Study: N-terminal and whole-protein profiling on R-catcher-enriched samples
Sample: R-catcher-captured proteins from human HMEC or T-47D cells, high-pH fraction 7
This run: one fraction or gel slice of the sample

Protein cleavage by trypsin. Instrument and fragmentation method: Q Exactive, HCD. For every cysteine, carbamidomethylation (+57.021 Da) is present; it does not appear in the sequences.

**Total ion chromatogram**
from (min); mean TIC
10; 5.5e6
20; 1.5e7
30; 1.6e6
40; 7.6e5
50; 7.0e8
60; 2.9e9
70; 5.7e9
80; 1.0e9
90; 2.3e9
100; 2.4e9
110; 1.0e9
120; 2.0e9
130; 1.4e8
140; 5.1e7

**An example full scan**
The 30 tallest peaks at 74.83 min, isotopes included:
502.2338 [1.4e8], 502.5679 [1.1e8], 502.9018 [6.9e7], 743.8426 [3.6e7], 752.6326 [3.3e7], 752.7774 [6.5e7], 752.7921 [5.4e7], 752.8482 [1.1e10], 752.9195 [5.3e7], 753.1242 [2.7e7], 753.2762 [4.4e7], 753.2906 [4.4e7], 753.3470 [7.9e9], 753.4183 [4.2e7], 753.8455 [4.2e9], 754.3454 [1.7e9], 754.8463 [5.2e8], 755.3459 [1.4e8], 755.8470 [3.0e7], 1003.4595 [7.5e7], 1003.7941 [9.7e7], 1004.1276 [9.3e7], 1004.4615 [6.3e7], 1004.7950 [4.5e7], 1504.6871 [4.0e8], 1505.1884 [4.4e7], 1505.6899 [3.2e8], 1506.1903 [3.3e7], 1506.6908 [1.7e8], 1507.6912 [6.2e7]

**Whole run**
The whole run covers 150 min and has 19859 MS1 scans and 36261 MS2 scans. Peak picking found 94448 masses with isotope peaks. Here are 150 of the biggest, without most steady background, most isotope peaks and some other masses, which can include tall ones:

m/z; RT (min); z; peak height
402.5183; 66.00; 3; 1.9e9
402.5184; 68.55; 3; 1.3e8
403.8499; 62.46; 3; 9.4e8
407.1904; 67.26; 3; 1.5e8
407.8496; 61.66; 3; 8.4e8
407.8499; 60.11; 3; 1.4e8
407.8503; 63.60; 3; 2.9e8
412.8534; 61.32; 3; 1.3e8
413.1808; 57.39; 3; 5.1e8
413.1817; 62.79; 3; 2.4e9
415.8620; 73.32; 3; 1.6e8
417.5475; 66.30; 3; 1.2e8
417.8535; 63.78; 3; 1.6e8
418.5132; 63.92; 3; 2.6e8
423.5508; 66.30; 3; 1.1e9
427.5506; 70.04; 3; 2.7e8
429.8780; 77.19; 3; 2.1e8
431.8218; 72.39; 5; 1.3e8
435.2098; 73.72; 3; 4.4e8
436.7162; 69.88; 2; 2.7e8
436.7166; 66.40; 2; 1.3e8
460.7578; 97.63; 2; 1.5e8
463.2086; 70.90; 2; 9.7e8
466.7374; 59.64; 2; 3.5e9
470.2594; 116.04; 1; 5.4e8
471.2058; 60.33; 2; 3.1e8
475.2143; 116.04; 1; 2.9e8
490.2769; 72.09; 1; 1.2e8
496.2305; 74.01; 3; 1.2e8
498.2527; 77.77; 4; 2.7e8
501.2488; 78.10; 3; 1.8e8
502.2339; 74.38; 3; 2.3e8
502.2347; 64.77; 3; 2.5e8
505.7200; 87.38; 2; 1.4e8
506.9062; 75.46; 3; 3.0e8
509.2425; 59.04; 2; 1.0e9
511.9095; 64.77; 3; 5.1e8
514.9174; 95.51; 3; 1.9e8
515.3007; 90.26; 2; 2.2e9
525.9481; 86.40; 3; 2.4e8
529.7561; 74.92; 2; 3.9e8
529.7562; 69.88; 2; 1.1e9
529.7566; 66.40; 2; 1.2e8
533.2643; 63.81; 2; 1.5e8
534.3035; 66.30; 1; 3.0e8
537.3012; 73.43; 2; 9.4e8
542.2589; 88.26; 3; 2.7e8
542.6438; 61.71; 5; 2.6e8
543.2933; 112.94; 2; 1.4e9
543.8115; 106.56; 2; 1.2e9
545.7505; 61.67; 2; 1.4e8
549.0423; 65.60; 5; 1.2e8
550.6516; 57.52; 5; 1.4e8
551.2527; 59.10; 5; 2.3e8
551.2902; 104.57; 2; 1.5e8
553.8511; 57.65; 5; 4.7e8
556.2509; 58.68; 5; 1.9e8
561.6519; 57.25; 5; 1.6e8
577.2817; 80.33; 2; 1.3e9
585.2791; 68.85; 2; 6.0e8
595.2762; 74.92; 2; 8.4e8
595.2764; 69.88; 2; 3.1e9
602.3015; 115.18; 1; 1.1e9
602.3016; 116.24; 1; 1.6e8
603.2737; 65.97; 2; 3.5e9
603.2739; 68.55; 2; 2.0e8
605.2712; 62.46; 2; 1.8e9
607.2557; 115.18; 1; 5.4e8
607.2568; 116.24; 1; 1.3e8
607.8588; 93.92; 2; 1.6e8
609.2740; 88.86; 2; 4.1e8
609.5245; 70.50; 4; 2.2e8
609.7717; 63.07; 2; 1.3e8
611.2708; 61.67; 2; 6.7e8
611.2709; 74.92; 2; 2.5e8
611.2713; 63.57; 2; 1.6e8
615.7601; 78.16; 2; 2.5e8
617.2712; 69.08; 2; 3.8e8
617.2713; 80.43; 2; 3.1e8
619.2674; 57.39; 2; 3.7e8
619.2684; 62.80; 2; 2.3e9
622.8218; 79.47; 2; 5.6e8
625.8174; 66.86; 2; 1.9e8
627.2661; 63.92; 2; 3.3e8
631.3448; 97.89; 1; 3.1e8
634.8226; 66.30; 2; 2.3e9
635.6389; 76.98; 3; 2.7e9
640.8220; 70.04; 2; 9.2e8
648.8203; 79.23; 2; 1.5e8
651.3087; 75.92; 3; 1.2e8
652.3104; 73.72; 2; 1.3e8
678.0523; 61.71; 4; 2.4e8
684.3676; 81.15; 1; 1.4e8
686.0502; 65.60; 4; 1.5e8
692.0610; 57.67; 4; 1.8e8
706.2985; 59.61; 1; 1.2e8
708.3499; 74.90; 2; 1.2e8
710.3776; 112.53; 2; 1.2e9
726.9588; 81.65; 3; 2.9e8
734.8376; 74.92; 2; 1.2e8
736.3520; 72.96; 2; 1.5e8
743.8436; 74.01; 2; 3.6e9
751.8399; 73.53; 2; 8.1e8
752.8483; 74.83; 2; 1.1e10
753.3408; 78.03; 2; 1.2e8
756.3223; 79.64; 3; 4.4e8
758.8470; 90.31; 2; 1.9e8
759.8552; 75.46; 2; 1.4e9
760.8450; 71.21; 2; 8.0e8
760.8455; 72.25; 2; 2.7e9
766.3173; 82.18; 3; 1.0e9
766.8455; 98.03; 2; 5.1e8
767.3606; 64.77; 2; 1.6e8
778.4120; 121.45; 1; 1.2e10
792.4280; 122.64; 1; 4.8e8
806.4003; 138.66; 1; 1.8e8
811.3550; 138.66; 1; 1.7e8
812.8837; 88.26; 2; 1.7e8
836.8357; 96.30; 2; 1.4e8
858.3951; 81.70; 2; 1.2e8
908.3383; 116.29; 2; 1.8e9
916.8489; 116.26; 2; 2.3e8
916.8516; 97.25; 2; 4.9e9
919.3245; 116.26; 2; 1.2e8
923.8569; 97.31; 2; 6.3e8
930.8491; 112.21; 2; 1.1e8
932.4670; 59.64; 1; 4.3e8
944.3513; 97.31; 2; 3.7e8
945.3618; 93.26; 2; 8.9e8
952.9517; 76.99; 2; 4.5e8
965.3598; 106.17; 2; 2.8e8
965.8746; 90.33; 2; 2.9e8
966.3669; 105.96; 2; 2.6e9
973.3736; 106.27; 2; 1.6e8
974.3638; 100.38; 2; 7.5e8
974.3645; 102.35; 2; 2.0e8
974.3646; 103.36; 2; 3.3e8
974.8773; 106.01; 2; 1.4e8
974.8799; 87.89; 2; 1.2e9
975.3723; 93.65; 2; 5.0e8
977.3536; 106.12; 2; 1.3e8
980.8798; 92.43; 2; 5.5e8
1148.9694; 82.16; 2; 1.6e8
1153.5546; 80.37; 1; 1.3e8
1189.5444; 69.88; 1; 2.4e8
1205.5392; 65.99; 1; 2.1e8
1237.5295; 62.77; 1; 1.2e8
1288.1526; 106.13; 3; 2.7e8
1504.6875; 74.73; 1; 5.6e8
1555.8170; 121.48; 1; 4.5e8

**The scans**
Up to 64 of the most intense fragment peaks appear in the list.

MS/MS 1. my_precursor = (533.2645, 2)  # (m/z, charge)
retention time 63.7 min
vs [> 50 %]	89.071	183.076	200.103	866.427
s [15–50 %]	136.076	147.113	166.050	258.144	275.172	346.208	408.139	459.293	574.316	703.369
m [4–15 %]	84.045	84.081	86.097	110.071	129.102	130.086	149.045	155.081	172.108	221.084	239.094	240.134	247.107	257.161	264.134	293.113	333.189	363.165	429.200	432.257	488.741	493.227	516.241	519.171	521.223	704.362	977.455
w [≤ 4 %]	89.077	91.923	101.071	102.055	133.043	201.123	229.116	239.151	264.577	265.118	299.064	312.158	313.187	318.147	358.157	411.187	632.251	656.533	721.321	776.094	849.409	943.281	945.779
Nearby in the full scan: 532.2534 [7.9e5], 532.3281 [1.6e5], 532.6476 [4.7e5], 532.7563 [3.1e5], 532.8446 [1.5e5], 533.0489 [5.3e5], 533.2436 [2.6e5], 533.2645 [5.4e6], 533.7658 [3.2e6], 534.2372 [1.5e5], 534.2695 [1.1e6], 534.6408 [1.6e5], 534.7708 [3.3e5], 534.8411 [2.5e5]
Top candidate: AQYEDIAQK
Chance of being right: 99%
Lower-ranked matches: none
Ions assigned: y1 147.113, y2 275.172, y3 346.208, y4 459.293, y5 574.316, y6 703.369, y7 866.427, b2 200.103, b3 363.165, y1-18 129.102, y1-17 130.086, y2-18 257.161, y2-17 258.144, y7-17 849.409, y8-17 977.455, y8-18^2 488.741, b2-17 183.076, a2 172.108, int DI-28 201.123, int DI 229.116, int YE-28 265.118, int YE 293.113, int IAQ 313.187, int YED 408.139, int EDIA 429.200, int YEDI 521.223, imm. E-18 84.045, imm. K-17 84.081, imm. L/I 86.097, imm. Q 101.071, imm. E 102.055, imm. Y 136.076

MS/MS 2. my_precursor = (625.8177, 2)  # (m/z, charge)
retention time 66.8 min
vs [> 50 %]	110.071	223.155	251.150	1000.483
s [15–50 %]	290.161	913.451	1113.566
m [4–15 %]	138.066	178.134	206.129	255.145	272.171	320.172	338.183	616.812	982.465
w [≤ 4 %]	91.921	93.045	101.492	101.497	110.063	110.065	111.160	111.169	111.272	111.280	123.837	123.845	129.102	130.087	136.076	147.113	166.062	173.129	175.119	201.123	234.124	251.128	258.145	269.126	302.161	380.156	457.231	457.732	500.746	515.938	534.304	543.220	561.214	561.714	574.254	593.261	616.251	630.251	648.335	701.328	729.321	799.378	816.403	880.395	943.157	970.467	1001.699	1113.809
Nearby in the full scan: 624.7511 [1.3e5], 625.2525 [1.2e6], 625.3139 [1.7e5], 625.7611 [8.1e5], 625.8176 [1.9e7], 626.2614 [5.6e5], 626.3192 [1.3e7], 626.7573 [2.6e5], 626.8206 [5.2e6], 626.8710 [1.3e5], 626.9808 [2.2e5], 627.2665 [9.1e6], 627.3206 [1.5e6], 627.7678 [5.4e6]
Top candidate: HLSPD[Dehydrated]GQYVPR
Chance of being right: 85%
Lower-ranked matches: none
Ions assigned: y1 175.119, y2 272.171, y4 534.304, y7 816.403, y8 913.451, y8^2 457.231, y9 1000.483, y9^2 500.746, y10 1113.566, b2 251.150, b3 338.183, b8 880.395, y2-17 255.145, y7-17 799.378, y9-18 982.465, b3-18 320.172, a2 223.155, precursor-18^2 616.812, int LS-28 173.129, int LS 201.123, int PD[Dehydrated]GQ 380.156, int PD[Dehydrated]GQY 543.220, imm. H 110.071, imm. Y 136.076, y8^2+i 457.732

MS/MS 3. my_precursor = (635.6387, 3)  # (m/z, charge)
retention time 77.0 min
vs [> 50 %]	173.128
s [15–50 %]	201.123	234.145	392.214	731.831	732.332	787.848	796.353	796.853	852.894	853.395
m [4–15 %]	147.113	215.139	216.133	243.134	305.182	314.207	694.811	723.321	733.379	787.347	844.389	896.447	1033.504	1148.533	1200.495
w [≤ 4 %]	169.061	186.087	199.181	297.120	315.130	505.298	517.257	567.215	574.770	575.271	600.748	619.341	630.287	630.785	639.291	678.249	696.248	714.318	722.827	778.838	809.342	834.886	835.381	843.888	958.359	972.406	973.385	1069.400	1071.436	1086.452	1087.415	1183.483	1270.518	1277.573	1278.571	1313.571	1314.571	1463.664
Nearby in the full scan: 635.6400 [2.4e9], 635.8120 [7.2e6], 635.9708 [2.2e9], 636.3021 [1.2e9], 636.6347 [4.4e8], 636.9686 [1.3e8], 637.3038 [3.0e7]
Top candidate: SLLEGQEDHYNNLSASK
Chance of being right: 99%
Lower-ranked matches: none
Ions assigned: y1 147.113, y2 234.145, y3 305.182, y4 392.214, y5 505.298, y6 619.341, y7 733.379, y8 896.447, y9 1033.504, y9^2 517.257, y10 1148.533, y10^2 574.770, y11 1277.573, y11^2 639.291, y13^2 731.831, y14^2 796.353, y15^2 852.894, b2 201.123, b3 314.207, y2-18 216.133, y11-18^2 630.287, y12-17^2 694.811, y13-18^2 722.827, y13-17^2 723.321, y14-18^2 787.347, y15-18^2 843.888, y15-17^2 844.389, a2 173.128, int GQ 186.087, int LE-28 215.139, int LE 243.134, int EGQ-18 297.120, int EGQ 315.130, y10^2+i 575.271, y11-18^2+i 630.785, y13^2+i 732.332, y14-18^2+i 787.848, y14^2+i 796.853, y15^2+i 853.395, y11+i 1278.571

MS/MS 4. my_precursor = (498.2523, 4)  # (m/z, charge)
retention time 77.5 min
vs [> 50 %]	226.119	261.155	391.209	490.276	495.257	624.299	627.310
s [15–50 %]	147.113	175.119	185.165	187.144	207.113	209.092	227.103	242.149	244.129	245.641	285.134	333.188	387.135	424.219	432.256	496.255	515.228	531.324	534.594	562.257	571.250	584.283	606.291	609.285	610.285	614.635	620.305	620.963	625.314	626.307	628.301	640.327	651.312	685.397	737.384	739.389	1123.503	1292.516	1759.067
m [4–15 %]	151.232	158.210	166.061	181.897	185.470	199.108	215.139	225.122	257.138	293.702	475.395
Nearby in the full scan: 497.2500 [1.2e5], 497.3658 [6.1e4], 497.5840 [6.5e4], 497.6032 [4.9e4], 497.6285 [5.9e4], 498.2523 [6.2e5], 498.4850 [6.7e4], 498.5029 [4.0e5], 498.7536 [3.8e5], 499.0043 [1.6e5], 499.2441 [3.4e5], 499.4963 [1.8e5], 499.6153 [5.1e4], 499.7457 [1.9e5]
Top candidate: LQFHNVKPECLEAYNK
Chance of being right: 99%
Lower-ranked matches: none
Ions assigned: y1 147.113, y2 261.155, y3 424.219, y4 495.257, y5 624.299, y6 737.384, y9 1123.503, y9^2 562.257, y10^2 626.307, y13^3 534.594, b2 242.149, b5 640.327, b6 739.389, b10^2 627.310, y2-17 244.129, y5-18 606.291, b2-17 225.122, int PEC 387.135, int KPEC 515.228

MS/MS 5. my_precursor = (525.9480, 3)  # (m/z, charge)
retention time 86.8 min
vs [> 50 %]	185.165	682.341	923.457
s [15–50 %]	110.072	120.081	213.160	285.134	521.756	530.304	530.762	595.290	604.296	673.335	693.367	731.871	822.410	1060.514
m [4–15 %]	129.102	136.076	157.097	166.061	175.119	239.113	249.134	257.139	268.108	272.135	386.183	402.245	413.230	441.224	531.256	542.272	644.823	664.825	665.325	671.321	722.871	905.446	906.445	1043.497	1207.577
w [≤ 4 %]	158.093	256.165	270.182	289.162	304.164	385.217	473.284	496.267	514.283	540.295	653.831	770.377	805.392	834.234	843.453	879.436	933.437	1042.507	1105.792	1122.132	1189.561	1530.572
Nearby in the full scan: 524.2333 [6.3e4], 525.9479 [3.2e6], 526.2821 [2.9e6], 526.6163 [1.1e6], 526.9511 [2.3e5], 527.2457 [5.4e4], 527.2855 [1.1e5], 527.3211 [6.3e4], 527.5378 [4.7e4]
Top candidate: LVGVFHTEYGALNR
Chance of being right: 99%
Lower-ranked matches: none
Ions assigned: y1 175.119, y2 289.162, y3 402.245, y4 473.284, y5 530.304, y6 693.367, y7 822.410, y8 923.457, y9 1060.514, y9^2 530.762, y10 1207.577, y10^2 604.296, y11^2 653.831, y12^2 682.341, y13^2 731.871, b2 213.160, b3 270.182, y1-17 158.093, y2-17 272.135, y3-17 385.217, y5-17^2 257.139, y8-18 905.446, y9-18 1042.507, y9-17 1043.497, y9-18^2 521.756, y10-18^2 595.290, y11-18^2 644.823, y12-18^2 673.335, y13-18^2 722.871, a2 185.165, int VG-28 129.102, int VG 157.097, int HT 239.113, int VGV 256.165, int FH 285.134, int GVF 304.164, int FHT 386.183, int GVFH 441.224, imm. H 110.072, imm. F 120.081, imm. Y 136.076

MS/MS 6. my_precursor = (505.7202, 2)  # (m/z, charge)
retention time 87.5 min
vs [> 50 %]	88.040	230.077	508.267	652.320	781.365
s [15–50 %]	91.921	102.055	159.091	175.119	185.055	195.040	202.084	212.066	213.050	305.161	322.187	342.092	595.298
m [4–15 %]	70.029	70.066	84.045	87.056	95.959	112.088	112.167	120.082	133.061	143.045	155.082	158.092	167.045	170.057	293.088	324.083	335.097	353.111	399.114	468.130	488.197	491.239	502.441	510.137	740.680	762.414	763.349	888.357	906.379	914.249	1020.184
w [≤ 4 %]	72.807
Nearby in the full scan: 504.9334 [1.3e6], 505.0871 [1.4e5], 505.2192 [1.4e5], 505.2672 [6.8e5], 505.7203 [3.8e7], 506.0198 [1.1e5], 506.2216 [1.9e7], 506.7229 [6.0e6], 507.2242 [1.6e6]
Top candidate: DNEGSWFR
Chance of being right: 99%
Lower-ranked matches: none
Ions assigned: y1 175.119, y2 322.187, y3 508.267, y4 595.298, y5 652.320, y6 781.365, b2 230.077, y1-17 158.092, y2-17 305.161, y3-17 491.239, y6-18 763.349, b2-18 212.066, b2-17 213.050, b3-17 342.092, b4-17 399.114, a1 88.040, a2 202.084, imm. E-18 84.045, imm. N 87.056, imm. E 102.055, imm. R-17 112.088, imm. F 120.082, imm. W 159.091

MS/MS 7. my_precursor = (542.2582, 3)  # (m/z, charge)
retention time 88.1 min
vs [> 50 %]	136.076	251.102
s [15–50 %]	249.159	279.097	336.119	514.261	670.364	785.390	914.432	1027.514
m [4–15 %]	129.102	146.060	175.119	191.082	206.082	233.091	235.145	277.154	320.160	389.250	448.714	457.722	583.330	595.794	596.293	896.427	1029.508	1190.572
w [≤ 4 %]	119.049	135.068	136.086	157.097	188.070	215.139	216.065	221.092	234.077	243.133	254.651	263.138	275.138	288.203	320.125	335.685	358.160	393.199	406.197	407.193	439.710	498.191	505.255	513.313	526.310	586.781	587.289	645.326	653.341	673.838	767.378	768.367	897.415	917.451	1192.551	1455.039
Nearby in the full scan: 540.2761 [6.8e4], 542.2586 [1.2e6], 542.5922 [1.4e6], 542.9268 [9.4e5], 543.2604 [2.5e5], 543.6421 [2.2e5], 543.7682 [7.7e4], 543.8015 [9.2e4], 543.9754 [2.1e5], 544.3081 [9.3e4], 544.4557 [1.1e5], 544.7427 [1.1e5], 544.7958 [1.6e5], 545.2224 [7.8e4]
Top candidate: DYGVYLEDSGHTLR
Chance of being right: 99%
Lower-ranked matches: none
Ions assigned: y1 175.119, y2 288.203, y3 389.250, y4 526.310, y5 583.330, y6 670.364, y6^2 335.685, y7 785.390, y7^2 393.199, y8 914.432, y8^2 457.722, y9 1027.514, y9^2 514.261, y10 1190.572, y10^2 595.794, y11^2 645.326, y12^2 673.838, b2 279.097, b3 336.119, y4-18^2 254.651, y6-17 653.341, y7-18 767.378, y7-17 768.367, y8-18 896.427, y8-18^2 448.714, y9-18^2 505.255, a2 251.102, int GV-28 129.102, int GV 157.097, int TL 215.139, int YG 221.092, int VY-28 235.145, int LE 243.133, int YL-28 249.159, int VY 263.138, int YL 277.154, int YGV 320.160, int LED 358.160, int YLE 406.197, imm. Y 136.076, y10^2+i 596.293

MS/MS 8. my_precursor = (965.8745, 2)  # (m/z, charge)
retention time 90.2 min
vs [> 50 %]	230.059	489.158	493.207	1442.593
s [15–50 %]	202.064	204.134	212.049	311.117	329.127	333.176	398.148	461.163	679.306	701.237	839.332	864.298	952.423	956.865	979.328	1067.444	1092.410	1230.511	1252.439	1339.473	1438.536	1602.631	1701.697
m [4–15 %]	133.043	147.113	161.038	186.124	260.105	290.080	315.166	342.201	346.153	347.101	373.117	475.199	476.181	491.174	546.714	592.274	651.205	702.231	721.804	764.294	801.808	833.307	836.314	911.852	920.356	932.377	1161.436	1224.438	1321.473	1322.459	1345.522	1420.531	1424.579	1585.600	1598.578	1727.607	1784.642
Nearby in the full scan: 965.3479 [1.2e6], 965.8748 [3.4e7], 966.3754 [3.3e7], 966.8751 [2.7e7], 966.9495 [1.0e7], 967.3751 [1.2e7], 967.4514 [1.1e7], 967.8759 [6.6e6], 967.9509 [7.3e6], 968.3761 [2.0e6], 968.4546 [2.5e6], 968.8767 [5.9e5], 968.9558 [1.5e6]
Top candidate: CS[Dehydrated]VCPDYDLCSVCEGK
Chance of being right: 90%
Lower-ranked matches: none
Ions assigned: y1 147.113, y2 204.134, y3 333.176, y4 493.207, y5 592.274, y6 679.306, y7 839.332, y8 952.423, y9 1067.444, y10 1230.511, y12 1442.593, y12^2 721.804, y13 1602.631, y13^2 801.808, y14 1701.697, b2 230.059, b3 329.127, b4 489.158, b6 701.237, b7 864.298, b8 979.328, b9 1092.410, b10 1252.439, b11 1339.473, b12 1438.536, b13 1598.578, b14 1727.607, b15 1784.642, y2-18 186.124, y3-18 315.166, y4-18 475.199, y4-17 476.181, y12-18 1424.579, y13-17 1585.600, b2-18 212.049, b3-18 311.117, b11-18 1321.473, b12-18 1420.531, a1 133.043, a2 202.064, a4 461.163, precursor-18^2 956.865, int VC 260.105, int CE 290.080, int CEG 347.101, int CPD 373.117, int PDYD 491.174, int PDYDLC 764.294

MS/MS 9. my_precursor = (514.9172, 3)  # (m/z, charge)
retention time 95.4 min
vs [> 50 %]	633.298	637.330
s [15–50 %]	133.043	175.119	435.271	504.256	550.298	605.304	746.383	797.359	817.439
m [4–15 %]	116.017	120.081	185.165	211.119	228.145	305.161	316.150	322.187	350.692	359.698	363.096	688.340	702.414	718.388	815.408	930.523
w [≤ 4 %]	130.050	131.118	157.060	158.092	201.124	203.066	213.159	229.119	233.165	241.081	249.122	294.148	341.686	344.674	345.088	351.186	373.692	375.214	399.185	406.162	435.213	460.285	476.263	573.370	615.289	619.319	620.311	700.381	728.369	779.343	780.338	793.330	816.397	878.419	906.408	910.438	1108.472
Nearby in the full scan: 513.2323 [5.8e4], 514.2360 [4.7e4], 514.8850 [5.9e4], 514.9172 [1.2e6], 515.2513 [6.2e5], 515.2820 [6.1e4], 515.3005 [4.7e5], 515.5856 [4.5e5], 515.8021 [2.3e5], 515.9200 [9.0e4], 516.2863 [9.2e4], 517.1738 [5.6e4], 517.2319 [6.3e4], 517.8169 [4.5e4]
Top candidate: ARFEELCSDLFR
Chance of being right: 99%
Lower-ranked matches: none
Ions assigned: y1 175.119, y2 322.187, y3 435.271, y4 550.298, y5 637.330, y6 797.359, y6^2 399.185, y7 910.438, b2 228.145, b3 375.214, b4 504.256, b5 633.298, b6 746.383, b6^2 373.692, b7 906.408, b9 1108.472, y1-17 158.092, y2-17 305.161, y5-18 619.319, y6-18 779.343, y6-17 780.338, b2-17 211.119, b5-18 615.289, b6-18 728.369, a4 476.263, a5 605.304, a6 718.388, a7 878.419, int DL-28 201.124, int SD 203.066, int DL 229.119, int SDL 316.150, int CSD-18 345.088, int CSD 363.096, int FEE 406.162, imm. F 120.081, imm. C(cam) 133.043
Likely also present: VLDELTLAR (2+, m/z 515.30): b2 213.159, y4 460.285, y5 573.370, y6 702.414, y7 817.439, y8 930.523

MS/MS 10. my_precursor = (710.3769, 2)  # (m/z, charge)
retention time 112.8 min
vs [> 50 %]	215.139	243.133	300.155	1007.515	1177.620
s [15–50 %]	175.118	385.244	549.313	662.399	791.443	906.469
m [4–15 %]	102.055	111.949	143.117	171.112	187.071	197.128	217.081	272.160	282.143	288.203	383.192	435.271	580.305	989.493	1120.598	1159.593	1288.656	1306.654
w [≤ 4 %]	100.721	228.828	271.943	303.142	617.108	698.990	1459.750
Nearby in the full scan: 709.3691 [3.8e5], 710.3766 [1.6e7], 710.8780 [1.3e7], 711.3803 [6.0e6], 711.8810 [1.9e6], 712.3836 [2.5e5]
Top candidate: LEGLTDEINFLR
Chance of being right: 99%
Lower-ranked matches: none
Ions assigned: y1 175.118, y2 288.203, y3 435.271, y4 549.313, y5 662.399, y6 791.443, y7 906.469, y8 1007.515, y9 1120.598, y10 1177.620, y11 1306.654, b2 243.133, b3 300.155, y10-18^2 580.305, y11-18 1288.656, b3-18 282.143, a2 215.139, a3 272.160, int GL-28 143.117, int GL 171.112, int EG 187.071, int TD 217.081, imm. E 102.055

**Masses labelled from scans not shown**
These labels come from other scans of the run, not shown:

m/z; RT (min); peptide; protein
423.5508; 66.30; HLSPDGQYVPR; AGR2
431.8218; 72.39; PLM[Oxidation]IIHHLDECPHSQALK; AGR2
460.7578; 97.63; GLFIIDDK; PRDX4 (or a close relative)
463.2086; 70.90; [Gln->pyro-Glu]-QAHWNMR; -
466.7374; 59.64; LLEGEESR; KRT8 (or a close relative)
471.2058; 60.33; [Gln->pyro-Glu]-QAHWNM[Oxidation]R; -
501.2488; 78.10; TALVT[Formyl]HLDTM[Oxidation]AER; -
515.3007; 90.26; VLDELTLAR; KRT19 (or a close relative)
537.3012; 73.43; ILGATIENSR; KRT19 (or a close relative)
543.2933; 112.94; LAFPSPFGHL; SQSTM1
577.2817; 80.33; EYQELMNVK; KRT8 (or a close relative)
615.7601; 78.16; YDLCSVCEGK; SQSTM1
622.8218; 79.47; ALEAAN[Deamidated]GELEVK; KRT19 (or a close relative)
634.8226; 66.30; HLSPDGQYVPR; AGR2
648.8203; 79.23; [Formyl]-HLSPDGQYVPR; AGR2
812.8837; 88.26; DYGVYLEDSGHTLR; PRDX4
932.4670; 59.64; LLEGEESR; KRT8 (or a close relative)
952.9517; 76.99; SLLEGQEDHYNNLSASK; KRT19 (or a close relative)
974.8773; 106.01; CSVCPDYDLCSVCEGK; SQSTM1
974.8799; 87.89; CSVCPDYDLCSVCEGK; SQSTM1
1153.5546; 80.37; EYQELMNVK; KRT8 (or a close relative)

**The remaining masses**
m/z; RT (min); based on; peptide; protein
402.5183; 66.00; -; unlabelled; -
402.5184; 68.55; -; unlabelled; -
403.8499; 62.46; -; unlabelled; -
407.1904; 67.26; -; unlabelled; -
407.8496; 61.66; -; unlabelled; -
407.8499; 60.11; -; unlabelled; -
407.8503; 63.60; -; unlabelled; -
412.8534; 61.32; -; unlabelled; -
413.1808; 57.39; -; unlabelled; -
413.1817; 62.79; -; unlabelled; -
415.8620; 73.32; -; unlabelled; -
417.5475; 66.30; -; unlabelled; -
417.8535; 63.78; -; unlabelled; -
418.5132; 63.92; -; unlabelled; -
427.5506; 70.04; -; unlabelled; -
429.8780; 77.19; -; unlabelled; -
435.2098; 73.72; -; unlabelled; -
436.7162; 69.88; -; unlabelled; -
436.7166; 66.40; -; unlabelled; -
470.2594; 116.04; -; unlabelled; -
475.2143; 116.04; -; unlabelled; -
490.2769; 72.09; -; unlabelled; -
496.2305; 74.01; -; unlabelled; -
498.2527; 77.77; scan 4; LQFHNVKPECLEAYNK; NIPSNAP2
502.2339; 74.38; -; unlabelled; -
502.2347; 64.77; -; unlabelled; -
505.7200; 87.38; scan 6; DNEGSWFR; NIPSNAP1
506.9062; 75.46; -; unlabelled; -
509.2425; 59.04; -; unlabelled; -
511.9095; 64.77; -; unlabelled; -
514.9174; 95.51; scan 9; ARFEELCSDLFR; HSPA1A (or a close relative)
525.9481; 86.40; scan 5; LVGVFHTEYGALNR; NIPSNAP3A
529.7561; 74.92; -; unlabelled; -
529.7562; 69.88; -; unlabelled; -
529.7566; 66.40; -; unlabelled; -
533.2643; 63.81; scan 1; AQYEDIAQK; KRT1 (or a close relative), a contaminant
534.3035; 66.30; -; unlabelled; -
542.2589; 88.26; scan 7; DYGVYLEDSGHTLR; PRDX4
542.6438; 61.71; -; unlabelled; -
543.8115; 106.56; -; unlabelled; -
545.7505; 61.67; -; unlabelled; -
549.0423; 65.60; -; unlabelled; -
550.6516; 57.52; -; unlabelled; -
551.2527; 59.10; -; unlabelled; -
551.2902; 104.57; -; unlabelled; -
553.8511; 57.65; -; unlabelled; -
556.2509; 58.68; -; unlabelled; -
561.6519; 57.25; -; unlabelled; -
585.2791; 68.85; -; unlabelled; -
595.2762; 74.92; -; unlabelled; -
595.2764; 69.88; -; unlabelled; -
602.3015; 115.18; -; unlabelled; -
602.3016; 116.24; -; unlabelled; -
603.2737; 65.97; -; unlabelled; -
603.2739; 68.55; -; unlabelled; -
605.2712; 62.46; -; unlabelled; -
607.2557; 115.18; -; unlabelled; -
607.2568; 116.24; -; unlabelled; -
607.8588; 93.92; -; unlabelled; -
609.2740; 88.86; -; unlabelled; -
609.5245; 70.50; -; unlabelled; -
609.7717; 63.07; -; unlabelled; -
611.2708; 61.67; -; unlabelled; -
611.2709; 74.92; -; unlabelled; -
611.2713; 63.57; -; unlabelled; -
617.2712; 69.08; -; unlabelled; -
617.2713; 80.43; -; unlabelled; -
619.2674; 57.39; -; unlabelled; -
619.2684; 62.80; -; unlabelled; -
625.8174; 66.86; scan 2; HLSPD[Dehydrated]GQYVPR; AGR2
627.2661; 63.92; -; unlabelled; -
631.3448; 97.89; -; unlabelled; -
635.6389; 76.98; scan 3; SLLEGQEDHYNNLSASK; KRT19 (or a close relative)
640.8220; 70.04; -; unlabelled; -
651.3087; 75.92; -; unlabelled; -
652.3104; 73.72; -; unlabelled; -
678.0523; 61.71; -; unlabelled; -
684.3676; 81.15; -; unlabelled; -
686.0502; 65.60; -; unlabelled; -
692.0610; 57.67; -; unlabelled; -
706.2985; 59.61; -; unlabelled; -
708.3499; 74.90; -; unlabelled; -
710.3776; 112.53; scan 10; LEGLTDEINFLR; KRT8 (or a close relative)
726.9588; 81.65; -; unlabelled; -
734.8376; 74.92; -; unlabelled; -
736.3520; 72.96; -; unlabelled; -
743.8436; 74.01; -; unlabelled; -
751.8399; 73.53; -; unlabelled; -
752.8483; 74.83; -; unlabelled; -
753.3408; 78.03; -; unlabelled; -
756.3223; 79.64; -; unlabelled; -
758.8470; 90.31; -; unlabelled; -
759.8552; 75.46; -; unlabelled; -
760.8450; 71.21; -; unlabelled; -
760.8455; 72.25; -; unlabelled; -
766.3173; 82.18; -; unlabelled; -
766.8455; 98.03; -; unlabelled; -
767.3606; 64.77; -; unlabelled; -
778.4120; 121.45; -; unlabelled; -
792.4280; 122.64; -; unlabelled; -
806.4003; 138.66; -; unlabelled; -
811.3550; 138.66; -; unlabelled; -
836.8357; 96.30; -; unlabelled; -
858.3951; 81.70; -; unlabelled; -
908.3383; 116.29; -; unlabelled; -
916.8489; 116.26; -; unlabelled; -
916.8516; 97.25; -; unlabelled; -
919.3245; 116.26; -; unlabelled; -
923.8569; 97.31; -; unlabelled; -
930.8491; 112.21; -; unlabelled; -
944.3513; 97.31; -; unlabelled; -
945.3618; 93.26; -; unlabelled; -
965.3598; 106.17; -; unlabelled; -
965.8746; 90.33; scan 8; CS[Dehydrated]VCPDYDLCSVCEGK; SQSTM1
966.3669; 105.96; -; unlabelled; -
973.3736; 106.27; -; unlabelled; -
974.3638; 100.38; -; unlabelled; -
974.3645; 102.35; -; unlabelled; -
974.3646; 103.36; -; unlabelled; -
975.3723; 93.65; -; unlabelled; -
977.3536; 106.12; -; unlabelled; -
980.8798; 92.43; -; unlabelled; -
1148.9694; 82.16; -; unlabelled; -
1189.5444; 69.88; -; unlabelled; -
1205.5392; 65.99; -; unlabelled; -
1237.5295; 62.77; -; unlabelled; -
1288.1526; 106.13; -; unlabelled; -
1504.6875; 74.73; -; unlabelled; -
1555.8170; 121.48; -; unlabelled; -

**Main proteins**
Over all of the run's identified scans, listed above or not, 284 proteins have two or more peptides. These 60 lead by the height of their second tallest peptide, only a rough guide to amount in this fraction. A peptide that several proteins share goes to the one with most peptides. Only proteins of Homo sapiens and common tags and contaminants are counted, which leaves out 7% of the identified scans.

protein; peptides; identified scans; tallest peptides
Keratin, type I cytoskeletal 19 (KRT19, P08727); 26; 78; 2.7e9 2.2e9 9.4e8
Keratin, type II cytoskeletal 8 (KRT8, P05787); 33; 104; 3.5e9 1.3e9 1.2e9
Sequestosome-1 (SQSTM1, Q13501); 20; 120; 1.4e9 1.2e9 2.5e8
Peroxiredoxin-4 (PRDX4, Q13162); 5; 14; 2.7e8 1.5e8 2.1e7
Anterior gradient protein 2 homolog (AGR2, O95994); 12; 73; 2.3e9 1.3e8 5.9e7
Protein NipSnap homolog 2 (NIPSNAP2, O75323); 3; 12; 2.7e8 9.3e7 8.4e5
Protein NipSnap homolog 3A (NIPSNAP3A, Q9UFN0); 6; 16; 2.4e8 5.8e7 3.1e6
Methylcrotonoyl-CoA carboxylase beta chain, mitochondrial (MCCC2, Q9HCC0); 8; 24; 6.7e7 4.3e7 3.0e7
Keratin, type II cytoskeletal 1 (KRT1, P04264), a common contaminant; 8; 13; 1.5e8 4.0e7 5.7e6
Streptavidin (P22629, Streptomyces avidinii), a common contaminant; 3; 9; 8.6e7 4.0e7 7.1e6
Heat shock cognate 71 kDa protein (HSPA8, P11142); 6; 12; 5.1e7 2.9e7 6.1e6
Keratin, type II cytoskeletal 2 epidermal (KRT2, P35908), a common contaminant; 7; 7; 5.4e7 2.7e7 2.1e7
Heterogeneous nuclear ribonucleoprotein M (HNRNPM, P52272); 8; 12; 3.1e7 2.5e7 1.7e7
Keratin, type I cytoskeletal 9 (KRT9, P35527), a common contaminant; 4; 7; 4.9e7 2.5e7 8.5e6
Delta-1-pyrroline-5-carboxylate dehydrogenase, mitochondrial (ALDH4A1, P30038); 5; 10; 5.0e7 2.4e7 6.1e6
Keratin, type I cytoskeletal 18 (KRT18, P05783); 15; 24; 3.9e7 2.3e7 1.2e7
Methylcrotonoyl-CoA carboxylase subunit alpha, mitochondrial (MCCC1, Q96RQ3); 6; 12; 2.5e7 1.8e7 1.3e7
Small ribosomal subunit protein mS22 (MRPS22, P82650); 3; 3; 2.5e7 1.7e7 1.7e6
Acetyl-CoA carboxylase 1 (ACACA, Q13085); 9; 14; 4.2e7 1.6e7 8.0e6
Stress-70 protein, mitochondrial (HSPA9, P38646); 8; 16; 3.5e7 1.5e7 6.1e6
Heat shock 70 kDa protein 1A (HSPA1A, P0DMV8); 11; 15; 1.9e8 1.2e7 4.5e6
Pyruvate carboxylase, mitochondrial (PC, P11498); 9; 14; 2.9e7 9.8e6 9.6e6
Protein NipSnap homolog 1 (NIPSNAP1, Q9BPW8); 3; 7; 1.4e8 8.2e6 6.4e5
Septin-9 (SEPTIN9, Q9UHD8); 3; 3; 1.9e7 8.2e6 1.0e6
Short/branched chain specific acyl-CoA dehydrogenase, mitochondrial (ACADSB, P45954); 2; 3; 2.3e7 7.8e6
Ubiquitin-ribosomal protein eS31 fusion protein (RPS27A, P62979) (or a close relative); 3; 4; 9.4e6 7.1e6 9.5e5
Small ribosomal subunit protein eS10 (RPS10, P46783); 3; 5; 2.1e7 6.4e6 3.8e6
Polymerase delta-interacting protein 2 (POLDIP2, Q9Y2S7); 5; 8; 5.8e7 6.3e6 2.1e6
Keratin, type I cytoskeletal 14 (KRT14, P02533) (or a close relative), a common contaminant; 2; 2; 1.3e7 6.3e6
Annexin A2 (ANXA2, P07355) (or a close relative); 2; 2; 1.4e7 6.3e6
Protein phosphatase 1 regulatory subunit 12A (PPP1R12A, O14974); 3; 5; 7.4e6 6.0e6 3.2e6
Desmoplakin (DSP, P15924); 14; 15; 5.9e6 5.9e6 4.8e6
Small ribosomal subunit protein uS7m (MRPS7, Q9Y2R9); 3; 5; 2.0e7 5.9e6 3.8e6
Calcium homeostasis endoplasmic reticulum protein (CHERP, Q8IWX8); 2; 2; 6.1e6 5.7e6
Deoxyuridine 5'-triphosphate nucleotidohydrolase, mitochondrial (DUT, P33316); 3; 3; 1.0e7 5.5e6 4.8e6
Alpha-aminoadipic semialdehyde dehydrogenase (ALDH7A1, P49419); 3; 5; 1.7e7 5.3e6 8.4e5
Heat shock 70 kDa protein 6 (HSPA6, P17066); 3; 4; 2.1e7 5.3e6 4.7e6
Structural maintenance of chromosomes protein 4 (SMC4, Q9NTJ3); 2; 2; 1.1e7 5.3e6
Trypsin (P00761, Sus scrofa), a common contaminant; 4; 5; 7.1e6 4.9e6 1.9e6
Pyruvate kinase PKM (PKM, P14618); 6; 6; 4.9e6 4.7e6 1.7e6
DNA damage-binding protein 1 (DDB1, Q16531); 3; 3; 5.7e6 4.6e6 3.8e5
Large ribosomal subunit protein mL62 (MRPL58, Q14197); 2; 2; 6.9e6 4.6e6
Glutamate dehydrogenase 1, mitochondrial (GLUD1, P00367); 5; 6; 7.2e6 4.5e6 9.5e5
Splicing factor 45 (RBM17, Q96I25); 3; 3; 8.2e6 4.4e6 3.5e6
Small ribosomal subunit protein eS8 (RPS8, P62241); 2; 2; 6.5e6 4.4e6
Heterogeneous nuclear ribonucleoprotein U (HNRNPU, Q00839); 5; 5; 7.7e6 4.3e6 2.6e6
Mitochondrial-processing peptidase subunit alpha (PMPCA, Q10713); 4; 4; 2.0e7 4.1e6 2.8e6
Four and a half LIM domains protein 2 (FHL2, Q14192); 3; 3; 5.1e6 4.0e6 2.1e6
Heat shock protein beta-1 (HSPB1, P04792); 3; 3; 3.1e7 3.9e6 7.3e5
Keratin, type II cytoskeletal 80 (KRT80, Q6KB66), a common contaminant; 2; 2; 4.6e6 3.9e6
26S proteasome non-ATPase regulatory subunit 3 (PSMD3, O43242); 5; 5; 4.2e6 3.7e6 3.5e6
Thioredoxin-dependent peroxide reductase, mitochondrial (PRDX3, P30048); 3; 3; 4.1e6 3.7e6 1.3e6
BAG family molecular chaperone regulator 3 (BAG3, O95817); 2; 2; 7.1e6 3.7e6
Peptidyl-prolyl cis-trans isomerase FKBP10 (FKBP10, Q96AY3); 6; 6; 2.9e7 3.5e6 2.4e6
Small ribosomal subunit protein mS31 (MRPS31, Q92665); 3; 4; 1.5e7 3.3e6 5.4e5
Heterogeneous nuclear ribonucleoprotein F (HNRNPF, P52597); 3; 4; 4.6e7 3.3e6 1.3e6
RuvB-like 2 (RUVBL2, Q9Y230); 3; 3; 4.7e6 3.3e6 7.5e5
Ubiquitin carboxyl-terminal hydrolase 7 (USP7, Q93009); 6; 7; 5.9e6 3.2e6 2.1e6
NSFL1 cofactor p47 (NSFL1C, Q9UNZ2); 2; 3; 4.5e6 3.2e6
Large ribosomal subunit protein bL19m (MRPL19, P49406); 2; 2; 6.6e6 3.2e6